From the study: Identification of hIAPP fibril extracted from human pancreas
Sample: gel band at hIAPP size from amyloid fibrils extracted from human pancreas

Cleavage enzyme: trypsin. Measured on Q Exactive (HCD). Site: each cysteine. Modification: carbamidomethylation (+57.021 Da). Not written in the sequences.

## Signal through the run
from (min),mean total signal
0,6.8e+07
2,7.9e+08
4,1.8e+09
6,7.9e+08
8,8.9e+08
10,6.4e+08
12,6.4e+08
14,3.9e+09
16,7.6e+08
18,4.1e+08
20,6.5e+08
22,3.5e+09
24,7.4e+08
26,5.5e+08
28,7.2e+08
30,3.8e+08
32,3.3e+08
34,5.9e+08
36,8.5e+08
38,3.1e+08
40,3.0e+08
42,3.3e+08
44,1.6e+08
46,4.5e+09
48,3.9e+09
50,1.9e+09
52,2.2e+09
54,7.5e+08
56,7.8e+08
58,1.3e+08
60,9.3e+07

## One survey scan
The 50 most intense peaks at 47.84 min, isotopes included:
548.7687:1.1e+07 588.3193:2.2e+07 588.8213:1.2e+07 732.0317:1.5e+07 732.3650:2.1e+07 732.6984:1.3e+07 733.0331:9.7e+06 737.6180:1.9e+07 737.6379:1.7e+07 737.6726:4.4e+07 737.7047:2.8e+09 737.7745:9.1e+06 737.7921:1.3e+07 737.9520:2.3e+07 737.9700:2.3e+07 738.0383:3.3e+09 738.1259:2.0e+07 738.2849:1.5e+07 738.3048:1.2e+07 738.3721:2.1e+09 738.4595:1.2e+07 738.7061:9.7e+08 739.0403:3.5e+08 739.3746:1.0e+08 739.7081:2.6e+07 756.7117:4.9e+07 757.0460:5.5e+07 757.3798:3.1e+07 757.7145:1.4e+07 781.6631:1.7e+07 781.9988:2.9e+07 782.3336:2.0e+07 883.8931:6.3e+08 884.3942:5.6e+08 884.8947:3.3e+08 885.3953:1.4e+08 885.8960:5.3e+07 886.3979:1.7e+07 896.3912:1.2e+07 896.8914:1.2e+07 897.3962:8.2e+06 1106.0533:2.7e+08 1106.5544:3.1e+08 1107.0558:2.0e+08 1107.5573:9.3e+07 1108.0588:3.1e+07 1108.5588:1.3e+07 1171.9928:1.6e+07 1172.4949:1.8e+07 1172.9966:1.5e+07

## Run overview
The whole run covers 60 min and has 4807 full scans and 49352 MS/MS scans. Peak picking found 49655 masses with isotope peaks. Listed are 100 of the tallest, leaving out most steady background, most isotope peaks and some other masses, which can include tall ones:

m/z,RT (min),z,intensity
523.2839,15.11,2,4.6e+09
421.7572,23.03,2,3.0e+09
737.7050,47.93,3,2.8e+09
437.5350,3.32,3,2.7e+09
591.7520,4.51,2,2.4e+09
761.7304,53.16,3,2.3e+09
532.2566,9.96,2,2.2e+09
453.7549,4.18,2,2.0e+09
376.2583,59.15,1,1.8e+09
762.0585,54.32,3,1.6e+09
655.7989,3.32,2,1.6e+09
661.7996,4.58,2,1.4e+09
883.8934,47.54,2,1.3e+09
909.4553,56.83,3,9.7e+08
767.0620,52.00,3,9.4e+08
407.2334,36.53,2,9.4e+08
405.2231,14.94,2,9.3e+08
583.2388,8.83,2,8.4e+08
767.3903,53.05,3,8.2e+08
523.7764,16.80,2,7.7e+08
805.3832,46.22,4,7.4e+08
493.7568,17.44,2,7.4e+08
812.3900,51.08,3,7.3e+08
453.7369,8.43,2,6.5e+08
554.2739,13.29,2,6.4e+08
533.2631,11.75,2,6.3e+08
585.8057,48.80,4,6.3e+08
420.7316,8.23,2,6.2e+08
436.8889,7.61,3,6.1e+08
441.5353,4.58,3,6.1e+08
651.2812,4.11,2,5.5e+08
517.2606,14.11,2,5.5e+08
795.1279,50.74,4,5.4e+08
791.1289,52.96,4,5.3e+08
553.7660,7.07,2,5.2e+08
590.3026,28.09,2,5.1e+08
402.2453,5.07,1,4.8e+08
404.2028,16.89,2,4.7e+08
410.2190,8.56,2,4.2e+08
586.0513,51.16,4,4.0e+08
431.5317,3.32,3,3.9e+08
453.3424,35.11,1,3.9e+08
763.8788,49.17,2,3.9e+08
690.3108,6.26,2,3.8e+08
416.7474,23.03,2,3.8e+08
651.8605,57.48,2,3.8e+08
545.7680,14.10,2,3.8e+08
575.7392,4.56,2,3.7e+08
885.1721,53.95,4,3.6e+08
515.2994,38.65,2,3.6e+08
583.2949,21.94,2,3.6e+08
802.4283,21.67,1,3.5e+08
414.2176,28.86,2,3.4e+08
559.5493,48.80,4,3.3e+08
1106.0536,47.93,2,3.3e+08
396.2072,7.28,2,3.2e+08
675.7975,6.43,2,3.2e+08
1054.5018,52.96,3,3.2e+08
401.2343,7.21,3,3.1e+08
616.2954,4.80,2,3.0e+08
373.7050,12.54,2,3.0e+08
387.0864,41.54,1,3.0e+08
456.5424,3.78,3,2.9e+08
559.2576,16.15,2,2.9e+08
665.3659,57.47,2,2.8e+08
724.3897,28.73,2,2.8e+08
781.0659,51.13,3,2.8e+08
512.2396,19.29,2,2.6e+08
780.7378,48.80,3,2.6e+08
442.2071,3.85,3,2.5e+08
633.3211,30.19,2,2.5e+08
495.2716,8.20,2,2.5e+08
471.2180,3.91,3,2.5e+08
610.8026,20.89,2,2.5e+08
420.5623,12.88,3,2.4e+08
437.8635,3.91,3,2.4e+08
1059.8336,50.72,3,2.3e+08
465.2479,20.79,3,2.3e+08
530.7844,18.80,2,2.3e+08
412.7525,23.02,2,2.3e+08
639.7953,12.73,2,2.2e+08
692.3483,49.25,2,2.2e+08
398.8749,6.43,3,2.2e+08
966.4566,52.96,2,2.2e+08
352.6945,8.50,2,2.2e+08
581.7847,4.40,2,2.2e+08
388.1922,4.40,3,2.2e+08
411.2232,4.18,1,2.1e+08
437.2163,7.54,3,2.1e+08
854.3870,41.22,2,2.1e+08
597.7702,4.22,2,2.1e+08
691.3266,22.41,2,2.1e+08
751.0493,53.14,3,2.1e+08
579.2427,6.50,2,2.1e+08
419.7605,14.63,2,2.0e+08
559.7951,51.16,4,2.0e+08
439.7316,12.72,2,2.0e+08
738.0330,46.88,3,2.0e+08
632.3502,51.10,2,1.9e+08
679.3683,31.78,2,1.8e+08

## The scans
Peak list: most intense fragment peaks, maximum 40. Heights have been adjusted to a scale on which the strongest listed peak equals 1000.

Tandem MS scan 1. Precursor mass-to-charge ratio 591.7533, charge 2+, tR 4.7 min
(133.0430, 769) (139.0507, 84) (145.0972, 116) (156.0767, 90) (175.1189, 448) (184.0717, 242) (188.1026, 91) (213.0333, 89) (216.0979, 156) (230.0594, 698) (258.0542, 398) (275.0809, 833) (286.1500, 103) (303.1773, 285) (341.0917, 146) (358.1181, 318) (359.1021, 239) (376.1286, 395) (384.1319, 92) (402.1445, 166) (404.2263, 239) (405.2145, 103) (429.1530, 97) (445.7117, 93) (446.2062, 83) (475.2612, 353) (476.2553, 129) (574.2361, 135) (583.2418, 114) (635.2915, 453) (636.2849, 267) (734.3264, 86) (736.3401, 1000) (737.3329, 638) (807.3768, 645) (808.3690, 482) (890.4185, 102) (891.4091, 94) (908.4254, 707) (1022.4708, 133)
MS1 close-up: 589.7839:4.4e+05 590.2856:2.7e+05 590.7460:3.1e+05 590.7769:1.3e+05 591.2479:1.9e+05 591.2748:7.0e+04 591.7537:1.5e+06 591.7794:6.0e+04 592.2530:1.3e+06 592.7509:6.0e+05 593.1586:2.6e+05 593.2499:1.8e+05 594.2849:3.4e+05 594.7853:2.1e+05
Sequence: CNTATCATQR 0.99
From: Islet amyloid polypeptide (IAPP, P10997)
Peak identities: 133.04 -> a(1), 175.12 -> y(1), 188.10 -> int NT-CO, 216.10 -> int NT, 258.05 -> b(2)-NH3, 275.08 -> b(2), 286.15 -> y(2)-NH3, 303.18 -> y(2), 358.12 -> b(3)-H2O, 359.10 -> b(3)-NH3, 376.13 -> b(3), 404.23 -> y(3), 429.15 -> b(4)-H2O, 445.71 -> y(8)-H2O++, 446.21 -> y(8)-NH3++, 475.26 -> y(4), 583.24 -> precursor-NH3++, 635.29 -> y(5), 736.34 -> y(6), 807.38 -> y(7), 890.42 -> y(8)-H2O, 908.43 -> y(8), 1022.47 -> y(9)

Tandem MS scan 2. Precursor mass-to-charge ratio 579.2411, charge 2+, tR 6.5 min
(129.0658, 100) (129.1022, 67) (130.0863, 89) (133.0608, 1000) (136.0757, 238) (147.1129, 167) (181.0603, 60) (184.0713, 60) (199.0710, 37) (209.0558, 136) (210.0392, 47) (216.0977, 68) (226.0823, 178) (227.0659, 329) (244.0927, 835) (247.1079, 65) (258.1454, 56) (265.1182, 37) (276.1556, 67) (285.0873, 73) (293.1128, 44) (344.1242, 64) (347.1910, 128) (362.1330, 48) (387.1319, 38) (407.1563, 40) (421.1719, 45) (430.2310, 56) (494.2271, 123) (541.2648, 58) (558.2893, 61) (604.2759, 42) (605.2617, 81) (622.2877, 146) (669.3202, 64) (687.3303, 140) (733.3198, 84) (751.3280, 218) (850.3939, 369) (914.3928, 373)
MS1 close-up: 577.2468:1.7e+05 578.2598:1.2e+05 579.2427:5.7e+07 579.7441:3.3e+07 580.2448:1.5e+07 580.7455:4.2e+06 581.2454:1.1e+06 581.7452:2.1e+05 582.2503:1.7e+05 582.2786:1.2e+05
Sequence: DQYEQM(ox)AEK 0.99
From: Keratin, type I cytoskeletal 16 (KRT16, P08779) (or a close relative), a common contaminant
Peak identities: 129.10 -> y(1)-H2O, 130.09 -> y(1)-NH3, 136.08 -> Y immonium, 147.11 -> y(1), 216.10 -> a(2), 226.08 -> b(2)-H2O, 227.07 -> b(2)-NH3, 244.09 -> b(2), 258.15 -> y(2)-H2O, 265.12 -> int YE-CO, 276.16 -> y(2), 293.11 -> int YE, 347.19 -> y(3), 407.16 -> b(3), 421.17 -> int QYE, 430.23 -> y(4)-CH4SO, 494.23 -> y(4), 558.29 -> y(5)-CH4SO, 604.28 -> y(5)-H2O, 605.26 -> y(5)-NH3, 622.29 -> y(5), 687.33 -> y(6)-CH4SO, 733.32 -> y(6)-H2O, 751.33 -> y(6), 850.39 -> y(7)-CH4SO, 914.39 -> y(7)

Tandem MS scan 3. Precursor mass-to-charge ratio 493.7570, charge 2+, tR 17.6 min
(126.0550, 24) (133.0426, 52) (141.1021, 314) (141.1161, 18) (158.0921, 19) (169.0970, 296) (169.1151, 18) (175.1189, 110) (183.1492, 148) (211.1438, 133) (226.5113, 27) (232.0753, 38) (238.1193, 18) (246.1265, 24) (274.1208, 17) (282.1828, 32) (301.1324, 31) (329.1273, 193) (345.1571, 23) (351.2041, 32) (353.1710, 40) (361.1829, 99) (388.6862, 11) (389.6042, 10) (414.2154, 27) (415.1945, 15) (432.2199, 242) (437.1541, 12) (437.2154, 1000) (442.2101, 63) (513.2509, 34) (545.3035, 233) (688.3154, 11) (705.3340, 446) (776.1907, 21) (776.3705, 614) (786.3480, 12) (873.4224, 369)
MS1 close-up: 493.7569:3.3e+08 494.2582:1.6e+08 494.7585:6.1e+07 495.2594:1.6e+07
Sequence: IPACIAGER 0.99
From: Neutrophil defensin 1 (DEFA1, P59665) (or a close relative)
Peak identities: 133.04 -> C(cam) immonium, 141.10 -> int PA-CO, 158.09 -> y(1)-NH3, 169.10 -> int PA, 175.12 -> y(1), 183.15 -> a(2), 211.14 -> b(2), 232.08 -> int AC, 246.13 -> int CI-CO, 274.12 -> int CI, 282.18 -> b(3), 329.13 -> int PAC, 345.16 -> int ACI, 353.17 -> y(6)++, 361.18 -> y(3), 388.69 -> y(7)++, 414.22 -> a(4), 415.19 -> y(4)-NH3, 432.22 -> y(4), 437.22 -> y(8)++, 442.21 -> b(4), 513.25 -> int PACIA, 545.30 -> y(5), 705.33 -> y(6), 776.37 -> y(7), 873.42 -> y(8)

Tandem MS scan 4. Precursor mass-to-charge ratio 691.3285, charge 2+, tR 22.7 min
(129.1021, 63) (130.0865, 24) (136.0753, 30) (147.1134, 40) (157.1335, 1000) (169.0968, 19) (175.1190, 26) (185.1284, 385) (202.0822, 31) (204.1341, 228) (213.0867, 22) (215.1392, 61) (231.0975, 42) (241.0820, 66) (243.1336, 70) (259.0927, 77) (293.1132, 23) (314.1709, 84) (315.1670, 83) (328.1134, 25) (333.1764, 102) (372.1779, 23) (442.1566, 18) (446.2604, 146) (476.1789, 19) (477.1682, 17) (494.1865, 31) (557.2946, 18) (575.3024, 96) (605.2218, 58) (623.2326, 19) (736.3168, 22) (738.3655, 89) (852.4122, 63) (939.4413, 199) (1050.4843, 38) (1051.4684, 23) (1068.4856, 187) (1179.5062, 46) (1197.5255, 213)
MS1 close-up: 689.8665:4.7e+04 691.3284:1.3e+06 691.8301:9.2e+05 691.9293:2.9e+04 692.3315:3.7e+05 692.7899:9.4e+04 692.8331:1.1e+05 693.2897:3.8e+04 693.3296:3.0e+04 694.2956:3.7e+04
Sequence: ALEESNYELEGK 0.99
From: Keratin, type I cytoskeletal 10 (KRT10, P13645) (or a close relative), a common contaminant
Peak identities: 129.10 -> y(1)-H2O, 130.09 -> y(1)-NH3, 136.08 -> Y immonium, 147.11 -> y(1), 157.13 -> a(2), 185.13 -> b(2), 202.08 -> int SN, 204.13 -> y(2), 215.14 -> int LE-CO, 231.10 -> int EE-CO, 241.08 -> int EE-H2O, 243.13 -> int LE, 259.09 -> int EE, 293.11 -> int YE, 314.17 -> b(3), 315.17 -> y(3)-H2O, 333.18 -> y(3), 372.18 -> int LEE, 446.26 -> y(4), 494.19 -> int ESNY, 557.29 -> y(5)-H2O, 575.30 -> y(5), 738.37 -> y(6), 852.41 -> y(7), 939.44 -> y(8), 1068.49 -> y(9), 1179.51 -> y(10)-H2O, 1197.53 -> y(10)

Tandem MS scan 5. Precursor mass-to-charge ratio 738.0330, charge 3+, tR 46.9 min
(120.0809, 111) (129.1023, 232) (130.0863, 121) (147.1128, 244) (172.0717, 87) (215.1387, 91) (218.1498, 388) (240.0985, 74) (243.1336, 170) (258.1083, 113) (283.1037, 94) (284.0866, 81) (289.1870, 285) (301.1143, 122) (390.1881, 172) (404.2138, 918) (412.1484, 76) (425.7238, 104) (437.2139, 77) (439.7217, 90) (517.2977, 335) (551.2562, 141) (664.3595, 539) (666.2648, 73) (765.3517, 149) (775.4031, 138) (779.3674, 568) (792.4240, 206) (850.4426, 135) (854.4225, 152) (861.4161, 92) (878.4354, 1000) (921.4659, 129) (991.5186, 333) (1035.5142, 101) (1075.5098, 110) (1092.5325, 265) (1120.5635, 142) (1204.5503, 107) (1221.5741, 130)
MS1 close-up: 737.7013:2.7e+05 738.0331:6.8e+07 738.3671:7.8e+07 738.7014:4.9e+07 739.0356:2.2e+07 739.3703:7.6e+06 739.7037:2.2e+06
Sequence: LGEHNIDVLEGNEQFIN(deam)AAK 0.99
From: Trypsin (P00761, Sus scrofa), a common contaminant
Peak identities: 120.08 -> F immonium, 129.10 -> y(1)-H2O, 130.09 -> y(1)-NH3, 147.11 -> y(1), 172.07 -> int GN, 215.14 -> int LE-CO, 218.15 -> y(2), 240.10 -> int EQ-H2O, 243.13 -> int LE, 258.11 -> int EQ, 283.10 -> int EGN-H2O, 289.19 -> y(3), 301.11 -> int EGN, 390.19 -> b(7)++, 404.21 -> y(4), 437.21 -> b(4), 439.72 -> b(8)++, 517.30 -> y(5), 551.26 -> b(5), 664.36 -> y(6), 775.40 -> y(7)-NH3, 779.37 -> b(7), 792.42 -> y(7), 850.44 -> a(8), 861.42 -> b(8)-NH3, 878.44 -> b(8), 921.47 -> y(8), 991.52 -> b(9), 1035.51 -> y(9), 1075.51 -> y(10)-NH3, 1092.53 -> y(10), 1120.56 -> b(10), 1204.55 -> y(11)-NH3, 1221.57 -> y(11)

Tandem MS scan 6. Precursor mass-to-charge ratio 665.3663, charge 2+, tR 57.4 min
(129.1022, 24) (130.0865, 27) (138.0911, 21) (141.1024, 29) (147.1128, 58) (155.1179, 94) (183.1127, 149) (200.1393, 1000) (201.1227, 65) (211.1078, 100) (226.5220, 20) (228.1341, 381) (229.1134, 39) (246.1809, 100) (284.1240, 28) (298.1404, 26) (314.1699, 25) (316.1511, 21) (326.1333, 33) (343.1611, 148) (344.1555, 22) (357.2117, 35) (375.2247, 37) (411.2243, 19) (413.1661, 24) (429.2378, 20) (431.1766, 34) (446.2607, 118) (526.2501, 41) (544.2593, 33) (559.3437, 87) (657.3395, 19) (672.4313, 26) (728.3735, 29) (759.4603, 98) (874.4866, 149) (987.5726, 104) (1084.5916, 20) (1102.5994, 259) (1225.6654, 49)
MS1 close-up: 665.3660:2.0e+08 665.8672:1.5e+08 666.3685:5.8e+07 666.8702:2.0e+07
Sequence: NLDLDSIIAEVK 0.99
From: Keratin, type II cytoskeletal 6C (KRT6C, P48668) (or a close relative), a common contaminant
Peak identities: 129.10 -> y(1)-H2O, 130.09 -> y(1)-NH3, 147.11 -> y(1), 183.11 -> int SI-H2O, 200.14 -> a(2), 201.12 -> int SI, 211.11 -> b(2)-NH3, 228.13 -> b(2), 246.18 -> y(2), 298.14 -> int LDS-H2O, 314.17 -> int IAE, 316.15 -> int LDS, 326.13 -> b(3)-NH3, 343.16 -> b(3), 357.21 -> y(3)-H2O, 375.22 -> y(3), 429.24 -> y(4)-NH3, 431.18 -> int DLDS, 446.26 -> y(4), 559.34 -> y(5), 672.43 -> y(6), 759.46 -> y(7), 874.49 -> y(8), 987.57 -> y(9), 1084.59 -> y(10)-H2O, 1102.60 -> y(10)

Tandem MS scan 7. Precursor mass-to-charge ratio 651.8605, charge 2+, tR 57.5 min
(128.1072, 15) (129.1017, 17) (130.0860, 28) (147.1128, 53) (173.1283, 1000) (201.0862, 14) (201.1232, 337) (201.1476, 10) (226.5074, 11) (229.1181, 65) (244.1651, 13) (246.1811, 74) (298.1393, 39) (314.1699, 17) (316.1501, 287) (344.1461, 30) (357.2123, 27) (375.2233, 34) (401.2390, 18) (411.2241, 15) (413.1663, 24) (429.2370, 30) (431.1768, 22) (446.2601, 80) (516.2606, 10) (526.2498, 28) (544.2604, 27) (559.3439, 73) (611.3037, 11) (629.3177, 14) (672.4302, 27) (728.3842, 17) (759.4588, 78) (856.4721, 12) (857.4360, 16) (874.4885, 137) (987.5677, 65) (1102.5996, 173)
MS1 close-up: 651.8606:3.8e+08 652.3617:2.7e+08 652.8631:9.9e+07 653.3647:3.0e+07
Sequence: SLDLDSIIAEVK 0.99
From: Keratin, type II cytoskeletal 1 (KRT1, P04264) (or a close relative), a common contaminant
Peak identities: 129.10 -> y(1)-H2O, 130.09 -> y(1)-NH3, 147.11 -> y(1), 173.13 -> a(2), 201.09 -> int AE, 201.12 -> b(2), 229.12 -> int LD, 246.18 -> y(2), 298.14 -> b(3)-H2O, 314.17 -> int IAE, 316.15 -> b(3), 344.15 -> int DLD, 357.21 -> y(3)-H2O, 375.22 -> y(3), 401.24 -> a(4), 411.22 -> b(4)-H2O, 429.24 -> b(4), 431.18 -> int DLDS, 446.26 -> y(4), 526.25 -> b(5)-H2O, 544.26 -> b(5), 559.34 -> y(5), 672.43 -> y(6), 759.46 -> y(7), 856.47 -> y(8)-H2O, 874.49 -> y(8), 987.57 -> y(9), 1102.60 -> y(10)

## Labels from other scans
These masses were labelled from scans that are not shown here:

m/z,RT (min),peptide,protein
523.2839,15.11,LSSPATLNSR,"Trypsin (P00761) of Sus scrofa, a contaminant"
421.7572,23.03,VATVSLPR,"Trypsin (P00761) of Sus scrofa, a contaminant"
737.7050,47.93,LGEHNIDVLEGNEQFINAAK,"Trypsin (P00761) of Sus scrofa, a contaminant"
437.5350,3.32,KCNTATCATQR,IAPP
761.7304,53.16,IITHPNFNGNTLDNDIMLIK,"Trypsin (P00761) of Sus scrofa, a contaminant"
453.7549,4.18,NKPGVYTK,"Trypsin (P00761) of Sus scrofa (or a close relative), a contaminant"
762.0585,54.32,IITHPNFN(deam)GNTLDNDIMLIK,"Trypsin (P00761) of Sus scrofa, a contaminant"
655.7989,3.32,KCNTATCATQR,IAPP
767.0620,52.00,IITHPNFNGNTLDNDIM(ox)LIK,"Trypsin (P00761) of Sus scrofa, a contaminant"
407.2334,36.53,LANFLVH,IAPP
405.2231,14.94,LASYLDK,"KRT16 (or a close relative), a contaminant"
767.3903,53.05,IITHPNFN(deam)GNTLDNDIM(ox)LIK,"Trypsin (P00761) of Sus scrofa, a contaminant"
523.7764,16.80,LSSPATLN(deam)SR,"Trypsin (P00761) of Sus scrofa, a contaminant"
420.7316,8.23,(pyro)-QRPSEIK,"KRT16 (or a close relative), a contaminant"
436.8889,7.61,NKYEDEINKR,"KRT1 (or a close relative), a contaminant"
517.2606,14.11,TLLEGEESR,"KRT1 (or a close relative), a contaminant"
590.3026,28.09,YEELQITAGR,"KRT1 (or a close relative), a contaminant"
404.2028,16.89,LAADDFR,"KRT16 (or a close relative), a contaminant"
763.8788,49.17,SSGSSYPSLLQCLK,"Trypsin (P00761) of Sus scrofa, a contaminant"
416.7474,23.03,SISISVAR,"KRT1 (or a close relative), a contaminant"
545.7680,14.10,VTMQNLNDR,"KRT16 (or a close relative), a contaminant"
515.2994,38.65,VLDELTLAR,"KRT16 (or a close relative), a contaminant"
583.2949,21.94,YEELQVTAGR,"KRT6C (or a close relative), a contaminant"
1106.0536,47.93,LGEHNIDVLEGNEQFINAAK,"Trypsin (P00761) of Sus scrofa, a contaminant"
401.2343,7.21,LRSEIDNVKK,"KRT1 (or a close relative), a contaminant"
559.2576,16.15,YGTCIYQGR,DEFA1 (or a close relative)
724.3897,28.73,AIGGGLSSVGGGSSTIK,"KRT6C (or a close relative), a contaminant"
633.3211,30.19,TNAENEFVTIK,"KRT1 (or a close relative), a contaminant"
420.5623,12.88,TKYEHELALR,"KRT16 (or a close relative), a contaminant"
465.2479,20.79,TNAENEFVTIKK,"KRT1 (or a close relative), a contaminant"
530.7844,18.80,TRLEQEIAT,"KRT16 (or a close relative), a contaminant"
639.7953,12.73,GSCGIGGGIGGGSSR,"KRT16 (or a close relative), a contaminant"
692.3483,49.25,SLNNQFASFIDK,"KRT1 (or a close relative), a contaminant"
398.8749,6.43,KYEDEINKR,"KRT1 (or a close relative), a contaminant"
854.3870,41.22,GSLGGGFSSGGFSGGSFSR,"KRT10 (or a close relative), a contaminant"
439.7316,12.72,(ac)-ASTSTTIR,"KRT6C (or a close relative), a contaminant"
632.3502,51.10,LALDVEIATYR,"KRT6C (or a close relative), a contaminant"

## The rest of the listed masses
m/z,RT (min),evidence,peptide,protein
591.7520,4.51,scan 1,CNTATCATQR,IAPP
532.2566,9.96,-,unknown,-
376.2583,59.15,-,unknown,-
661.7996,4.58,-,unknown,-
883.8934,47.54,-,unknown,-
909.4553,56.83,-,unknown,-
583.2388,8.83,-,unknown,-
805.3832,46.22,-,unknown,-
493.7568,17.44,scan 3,IPACIAGER,DEFA1 (or a close relative)
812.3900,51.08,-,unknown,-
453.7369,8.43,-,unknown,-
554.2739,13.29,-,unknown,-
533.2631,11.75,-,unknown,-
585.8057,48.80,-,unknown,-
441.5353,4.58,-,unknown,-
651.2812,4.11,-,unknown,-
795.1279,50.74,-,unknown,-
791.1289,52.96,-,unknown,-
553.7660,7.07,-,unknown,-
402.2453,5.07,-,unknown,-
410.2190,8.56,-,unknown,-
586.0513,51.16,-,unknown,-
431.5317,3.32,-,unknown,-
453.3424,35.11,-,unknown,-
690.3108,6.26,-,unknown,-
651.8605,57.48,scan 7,SLDLDSIIAEVK,"KRT1 (or a close relative), a contaminant"
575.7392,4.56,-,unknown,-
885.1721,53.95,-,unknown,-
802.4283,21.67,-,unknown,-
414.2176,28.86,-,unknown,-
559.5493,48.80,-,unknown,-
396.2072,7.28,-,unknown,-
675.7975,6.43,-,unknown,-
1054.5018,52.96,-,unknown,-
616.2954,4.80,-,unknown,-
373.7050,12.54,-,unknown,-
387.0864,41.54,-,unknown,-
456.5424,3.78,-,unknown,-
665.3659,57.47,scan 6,NLDLDSIIAEVK,"KRT6C (or a close relative), a contaminant"
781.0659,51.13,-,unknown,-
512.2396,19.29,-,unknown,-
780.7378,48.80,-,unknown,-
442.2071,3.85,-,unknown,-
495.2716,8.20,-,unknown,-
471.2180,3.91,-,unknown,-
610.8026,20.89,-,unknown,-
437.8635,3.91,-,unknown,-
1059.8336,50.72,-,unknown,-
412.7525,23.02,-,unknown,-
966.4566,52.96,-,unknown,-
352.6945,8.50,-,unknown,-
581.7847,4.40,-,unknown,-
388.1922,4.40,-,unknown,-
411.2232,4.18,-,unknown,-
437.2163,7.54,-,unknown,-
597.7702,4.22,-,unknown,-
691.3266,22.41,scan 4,ALEESNYELEGK,"KRT10 (or a close relative), a contaminant"
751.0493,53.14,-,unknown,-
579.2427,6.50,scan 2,DQYEQM(ox)AEK,"KRT16 (or a close relative), a contaminant"
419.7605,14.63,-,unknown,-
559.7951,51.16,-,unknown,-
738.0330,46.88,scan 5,LGEHNIDVLEGNEQFIN(deam)AAK,"Trypsin (P00761) of Sus scrofa, a contaminant"
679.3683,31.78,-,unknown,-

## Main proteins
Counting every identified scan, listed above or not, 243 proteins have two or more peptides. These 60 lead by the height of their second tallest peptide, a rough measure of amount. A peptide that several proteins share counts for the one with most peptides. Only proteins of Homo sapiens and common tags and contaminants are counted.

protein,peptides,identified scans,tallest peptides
"Trypsin (P00761, Sus scrofa), a common contaminant",69,265,4.6e+09 3.0e+09 2.8e+09
"Islet amyloid polypeptide (IAPP, P10997)",20,86,2.7e+09 2.4e+09 9.4e+08
"Keratin, type I cytoskeletal 16 (KRT16, P08779), a common contaminant",131,275,9.3e+08 6.2e+08 5.7e+08
"Keratin, type II cytoskeletal 1 (KRT1, P04264), a common contaminant",167,368,8.8e+08 6.1e+08 5.7e+08
"Keratin, type II cytoskeletal 6C (KRT6C, P48668), a common contaminant",96,186,4.0e+08 3.6e+08 2.8e+08
"Neutrophil defensin 1 (DEFA1, P59665)",12,26,7.4e+08 2.9e+08 8.1e+07
"Keratin, type I cytoskeletal 10 (KRT10, P13645), a common contaminant",75,143,2.3e+08 2.1e+08 2.1e+08
"Keratin, type I cytoskeletal 9 (KRT9, P35527), a common contaminant",78,121,2.7e+08 1.7e+08 1.7e+08
"Keratin, type I cytoskeletal 14 (KRT14, P02533), a common contaminant",52,99,1.8e+08 1.1e+08 9.2e+07
"Keratin, type II cytoskeletal 2 epidermal (KRT2, P35908), a common contaminant",64,95,9.7e+07 8.2e+07 7.3e+07
"Keratin, type II cytoskeletal 5 (KRT5, P13647), a common contaminant",45,73,1.5e+08 6.6e+07 6.6e+07
"Keratin, type I cytoskeletal 17 (KRT17, Q04695), a common contaminant",31,51,8.0e+07 5.4e+07 3.9e+07
"Keratin, type II cytoskeletal 6A (KRT6A, P02538), a common contaminant",9,15,1.4e+08 2.2e+07 2.9e+06
"Hemoglobin subunit beta (HBB, P68871)",18,22,2.5e+07 2.0e+07 1.2e+07
"Beta-lactoglobulin (LGB, P02754, Bos taurus), a common contaminant",15,18,2.1e+07 1.6e+07 1.3e+07
"Histone H4 (H4C1, P62805)",6,6,2.5e+07 1.3e+07 1.4e+06
"Keratin, type II cytoskeletal 6B (KRT6B, P04259), a common contaminant",3,4,1.1e+08 1.3e+07 0
"Hornerin (HRNR, Q86YZ3), a common contaminant",22,30,3.0e+07 1.2e+07 7.0e+06
"Alpha-S2-casein (CSN1S2, P02663, Bos taurus), a common contaminant",12,14,2.4e+07 1.2e+07 8.4e+06
"Dermcidin (DCD, P81605), a common contaminant",9,11,1.4e+07 1.1e+07 2.4e+06
"Desmoplakin (DSP, P15924)",106,127,3.3e+07 1.0e+07 9.9e+06
"Alpha-S1-casein (CSN1S1, P02662, Bos taurus), a common contaminant",9,15,2.3e+07 1.0e+07 7.3e+06
"Junction plakoglobin (JUP, P14923)",32,40,1.3e+07 9.1e+06 8.6e+06
"Kappa-casein (CSN3, P02668, Bos taurus), a common contaminant",10,12,1.4e+07 8.7e+06 3.3e+06
"Keratin, type II cytoskeletal 78 (KRT78, Q8N1N4), a common contaminant",24,27,8.7e+06 5.4e+06 3.4e+06
"Fatty acid-binding protein 5 (FABP5, Q01469)",8,8,5.3e+06 5.2e+06 3.8e+06
"Cornifin-A (SPRR1A, P35321)",6,7,1.2e+07 4.6e+06 3.5e+06
"Desmoglein-1 (DSG1, Q02413), a common contaminant",33,52,9.2e+06 4.3e+06 4.1e+06
"Keratinocyte proline-rich protein (KPRP, Q5T749), a common contaminant",23,27,1.1e+07 4.3e+06 3.1e+06
"Filaggrin-2 (FLG2, Q5D862), a common contaminant",17,18,1.3e+07 3.7e+06 2.5e+06
"Keratin, type II cytoskeletal 1b (KRT77, Q7Z794), a common contaminant",14,15,4.7e+06 3.7e+06 2.2e+06
"ADP/ATP translocase 2 (SLC25A5, P05141)",10,12,1.4e+07 3.7e+06 1.8e+06
"Actin, cytoplasmic 2 (ACTG1, P63261) (or a close relative)",11,14,5.6e+06 3.5e+06 3.1e+06
"Albumin (ALB, P02768)",22,26,4.4e+06 3.3e+06 2.5e+06
"Small ribosomal subunit protein eS8 (RPS8, P62241)",7,9,3.4e+06 3.2e+06 5.0e+05
"Pancreatic triacylglycerol lipase (PNLIP, P16233)",14,15,3.1e+06 2.5e+06 1.2e+06
"Microsomal glutathione S-transferase 1 (MGST1, P10620)",5,7,2.6e+06 2.5e+06 1.7e+06
"Plakophilin-1 (PKP1, Q13835)",17,20,3.1e+06 2.4e+06 1.8e+06
"Arginase-1 (ARG1, P05089)",8,12,3.2e+06 2.4e+06 1.1e+06
"Fibrillin-1 (FBN1, P35555)",10,10,3.6e+06 2.4e+06 1.4e+06
"Dolichyl-diphosphooligosaccharide--protein glycosyltransferase subunit DAD1 (DAD1, P61803)",4,6,2.8e+06 2.3e+06 1.9e+06
"Desmocollin-1 (DSC1, Q08554), a common contaminant",11,12,3.7e+06 2.2e+06 6.7e+05
"Colipase (CLPS, P04118)",6,6,3.6e+06 2.2e+06 1.9e+06
"Keratin, type II cytoskeletal 80 (KRT80, Q6KB66), a common contaminant",14,16,2.4e+06 2.0e+06 1.8e+06
"Translocating chain-associated membrane protein 1 (TRAM1, Q15629)",4,5,2.3e+06 1.9e+06 1.2e+06
"Annexin A2 (ANXA2, P07355)",17,21,2.7e+06 1.8e+06 1.1e+06
"Glyceraldehyde-3-phosphate dehydrogenase (GAPDH, P04406)",8,10,3.1e+06 1.8e+06 1.3e+06
"Large ribosomal subunit protein eL15 (RPL15, P61313)",4,5,5.8e+06 1.8e+06 9.8e+05
"Large ribosomal subunit protein uL30 (RPL7, P18124)",3,3,2.8e+07 1.8e+06 5.1e+05
"Keratin, type I cytoskeletal 15 (KRT15, P19012), a common contaminant",6,6,3.3e+06 1.7e+06 1.3e+06
"Fibrinogen alpha chain (FGA, P02671)",5,5,4.0e+06 1.7e+06 1.3e+06
"Solute carrier family 25 member 3 (SLC25A3, Q00325)",7,8,4.7e+06 1.6e+06 1.0e+06
"Protein transport protein Sec61 subunit alpha isoform 1 (SEC61A1, P61619)",7,7,4.3e+06 1.6e+06 1.2e+06
"Filaggrin (FLG, P20930), a common contaminant",5,5,1.8e+06 1.6e+06 1.4e+06
"Pancreatic alpha-amylase (AMY2A, P04746) (or a close relative)",4,4,1.7e+06 1.6e+06 1.5e+06
"Keratin, type II cytoskeletal 4 (KRT4, P19013), a common contaminant",14,15,1.8e+06 1.5e+06 8.1e+05
"Alpha-enolase (ENO1, P06733)",7,8,2.0e+06 1.5e+06 1.0e+06
"Dolichyl-diphosphooligosaccharide--protein glycosyltransferase subunit STT3A (STT3A, P46977)",7,8,6.7e+06 1.5e+06 1.1e+06
"Protein S100-A8 (S100A8, P05109)",6,6,2.0e+06 1.5e+06 1.3e+06
"Large ribosomal subunit protein eL14 (RPL14, P50914)",5,5,2.5e+06 1.5e+06 6.8e+05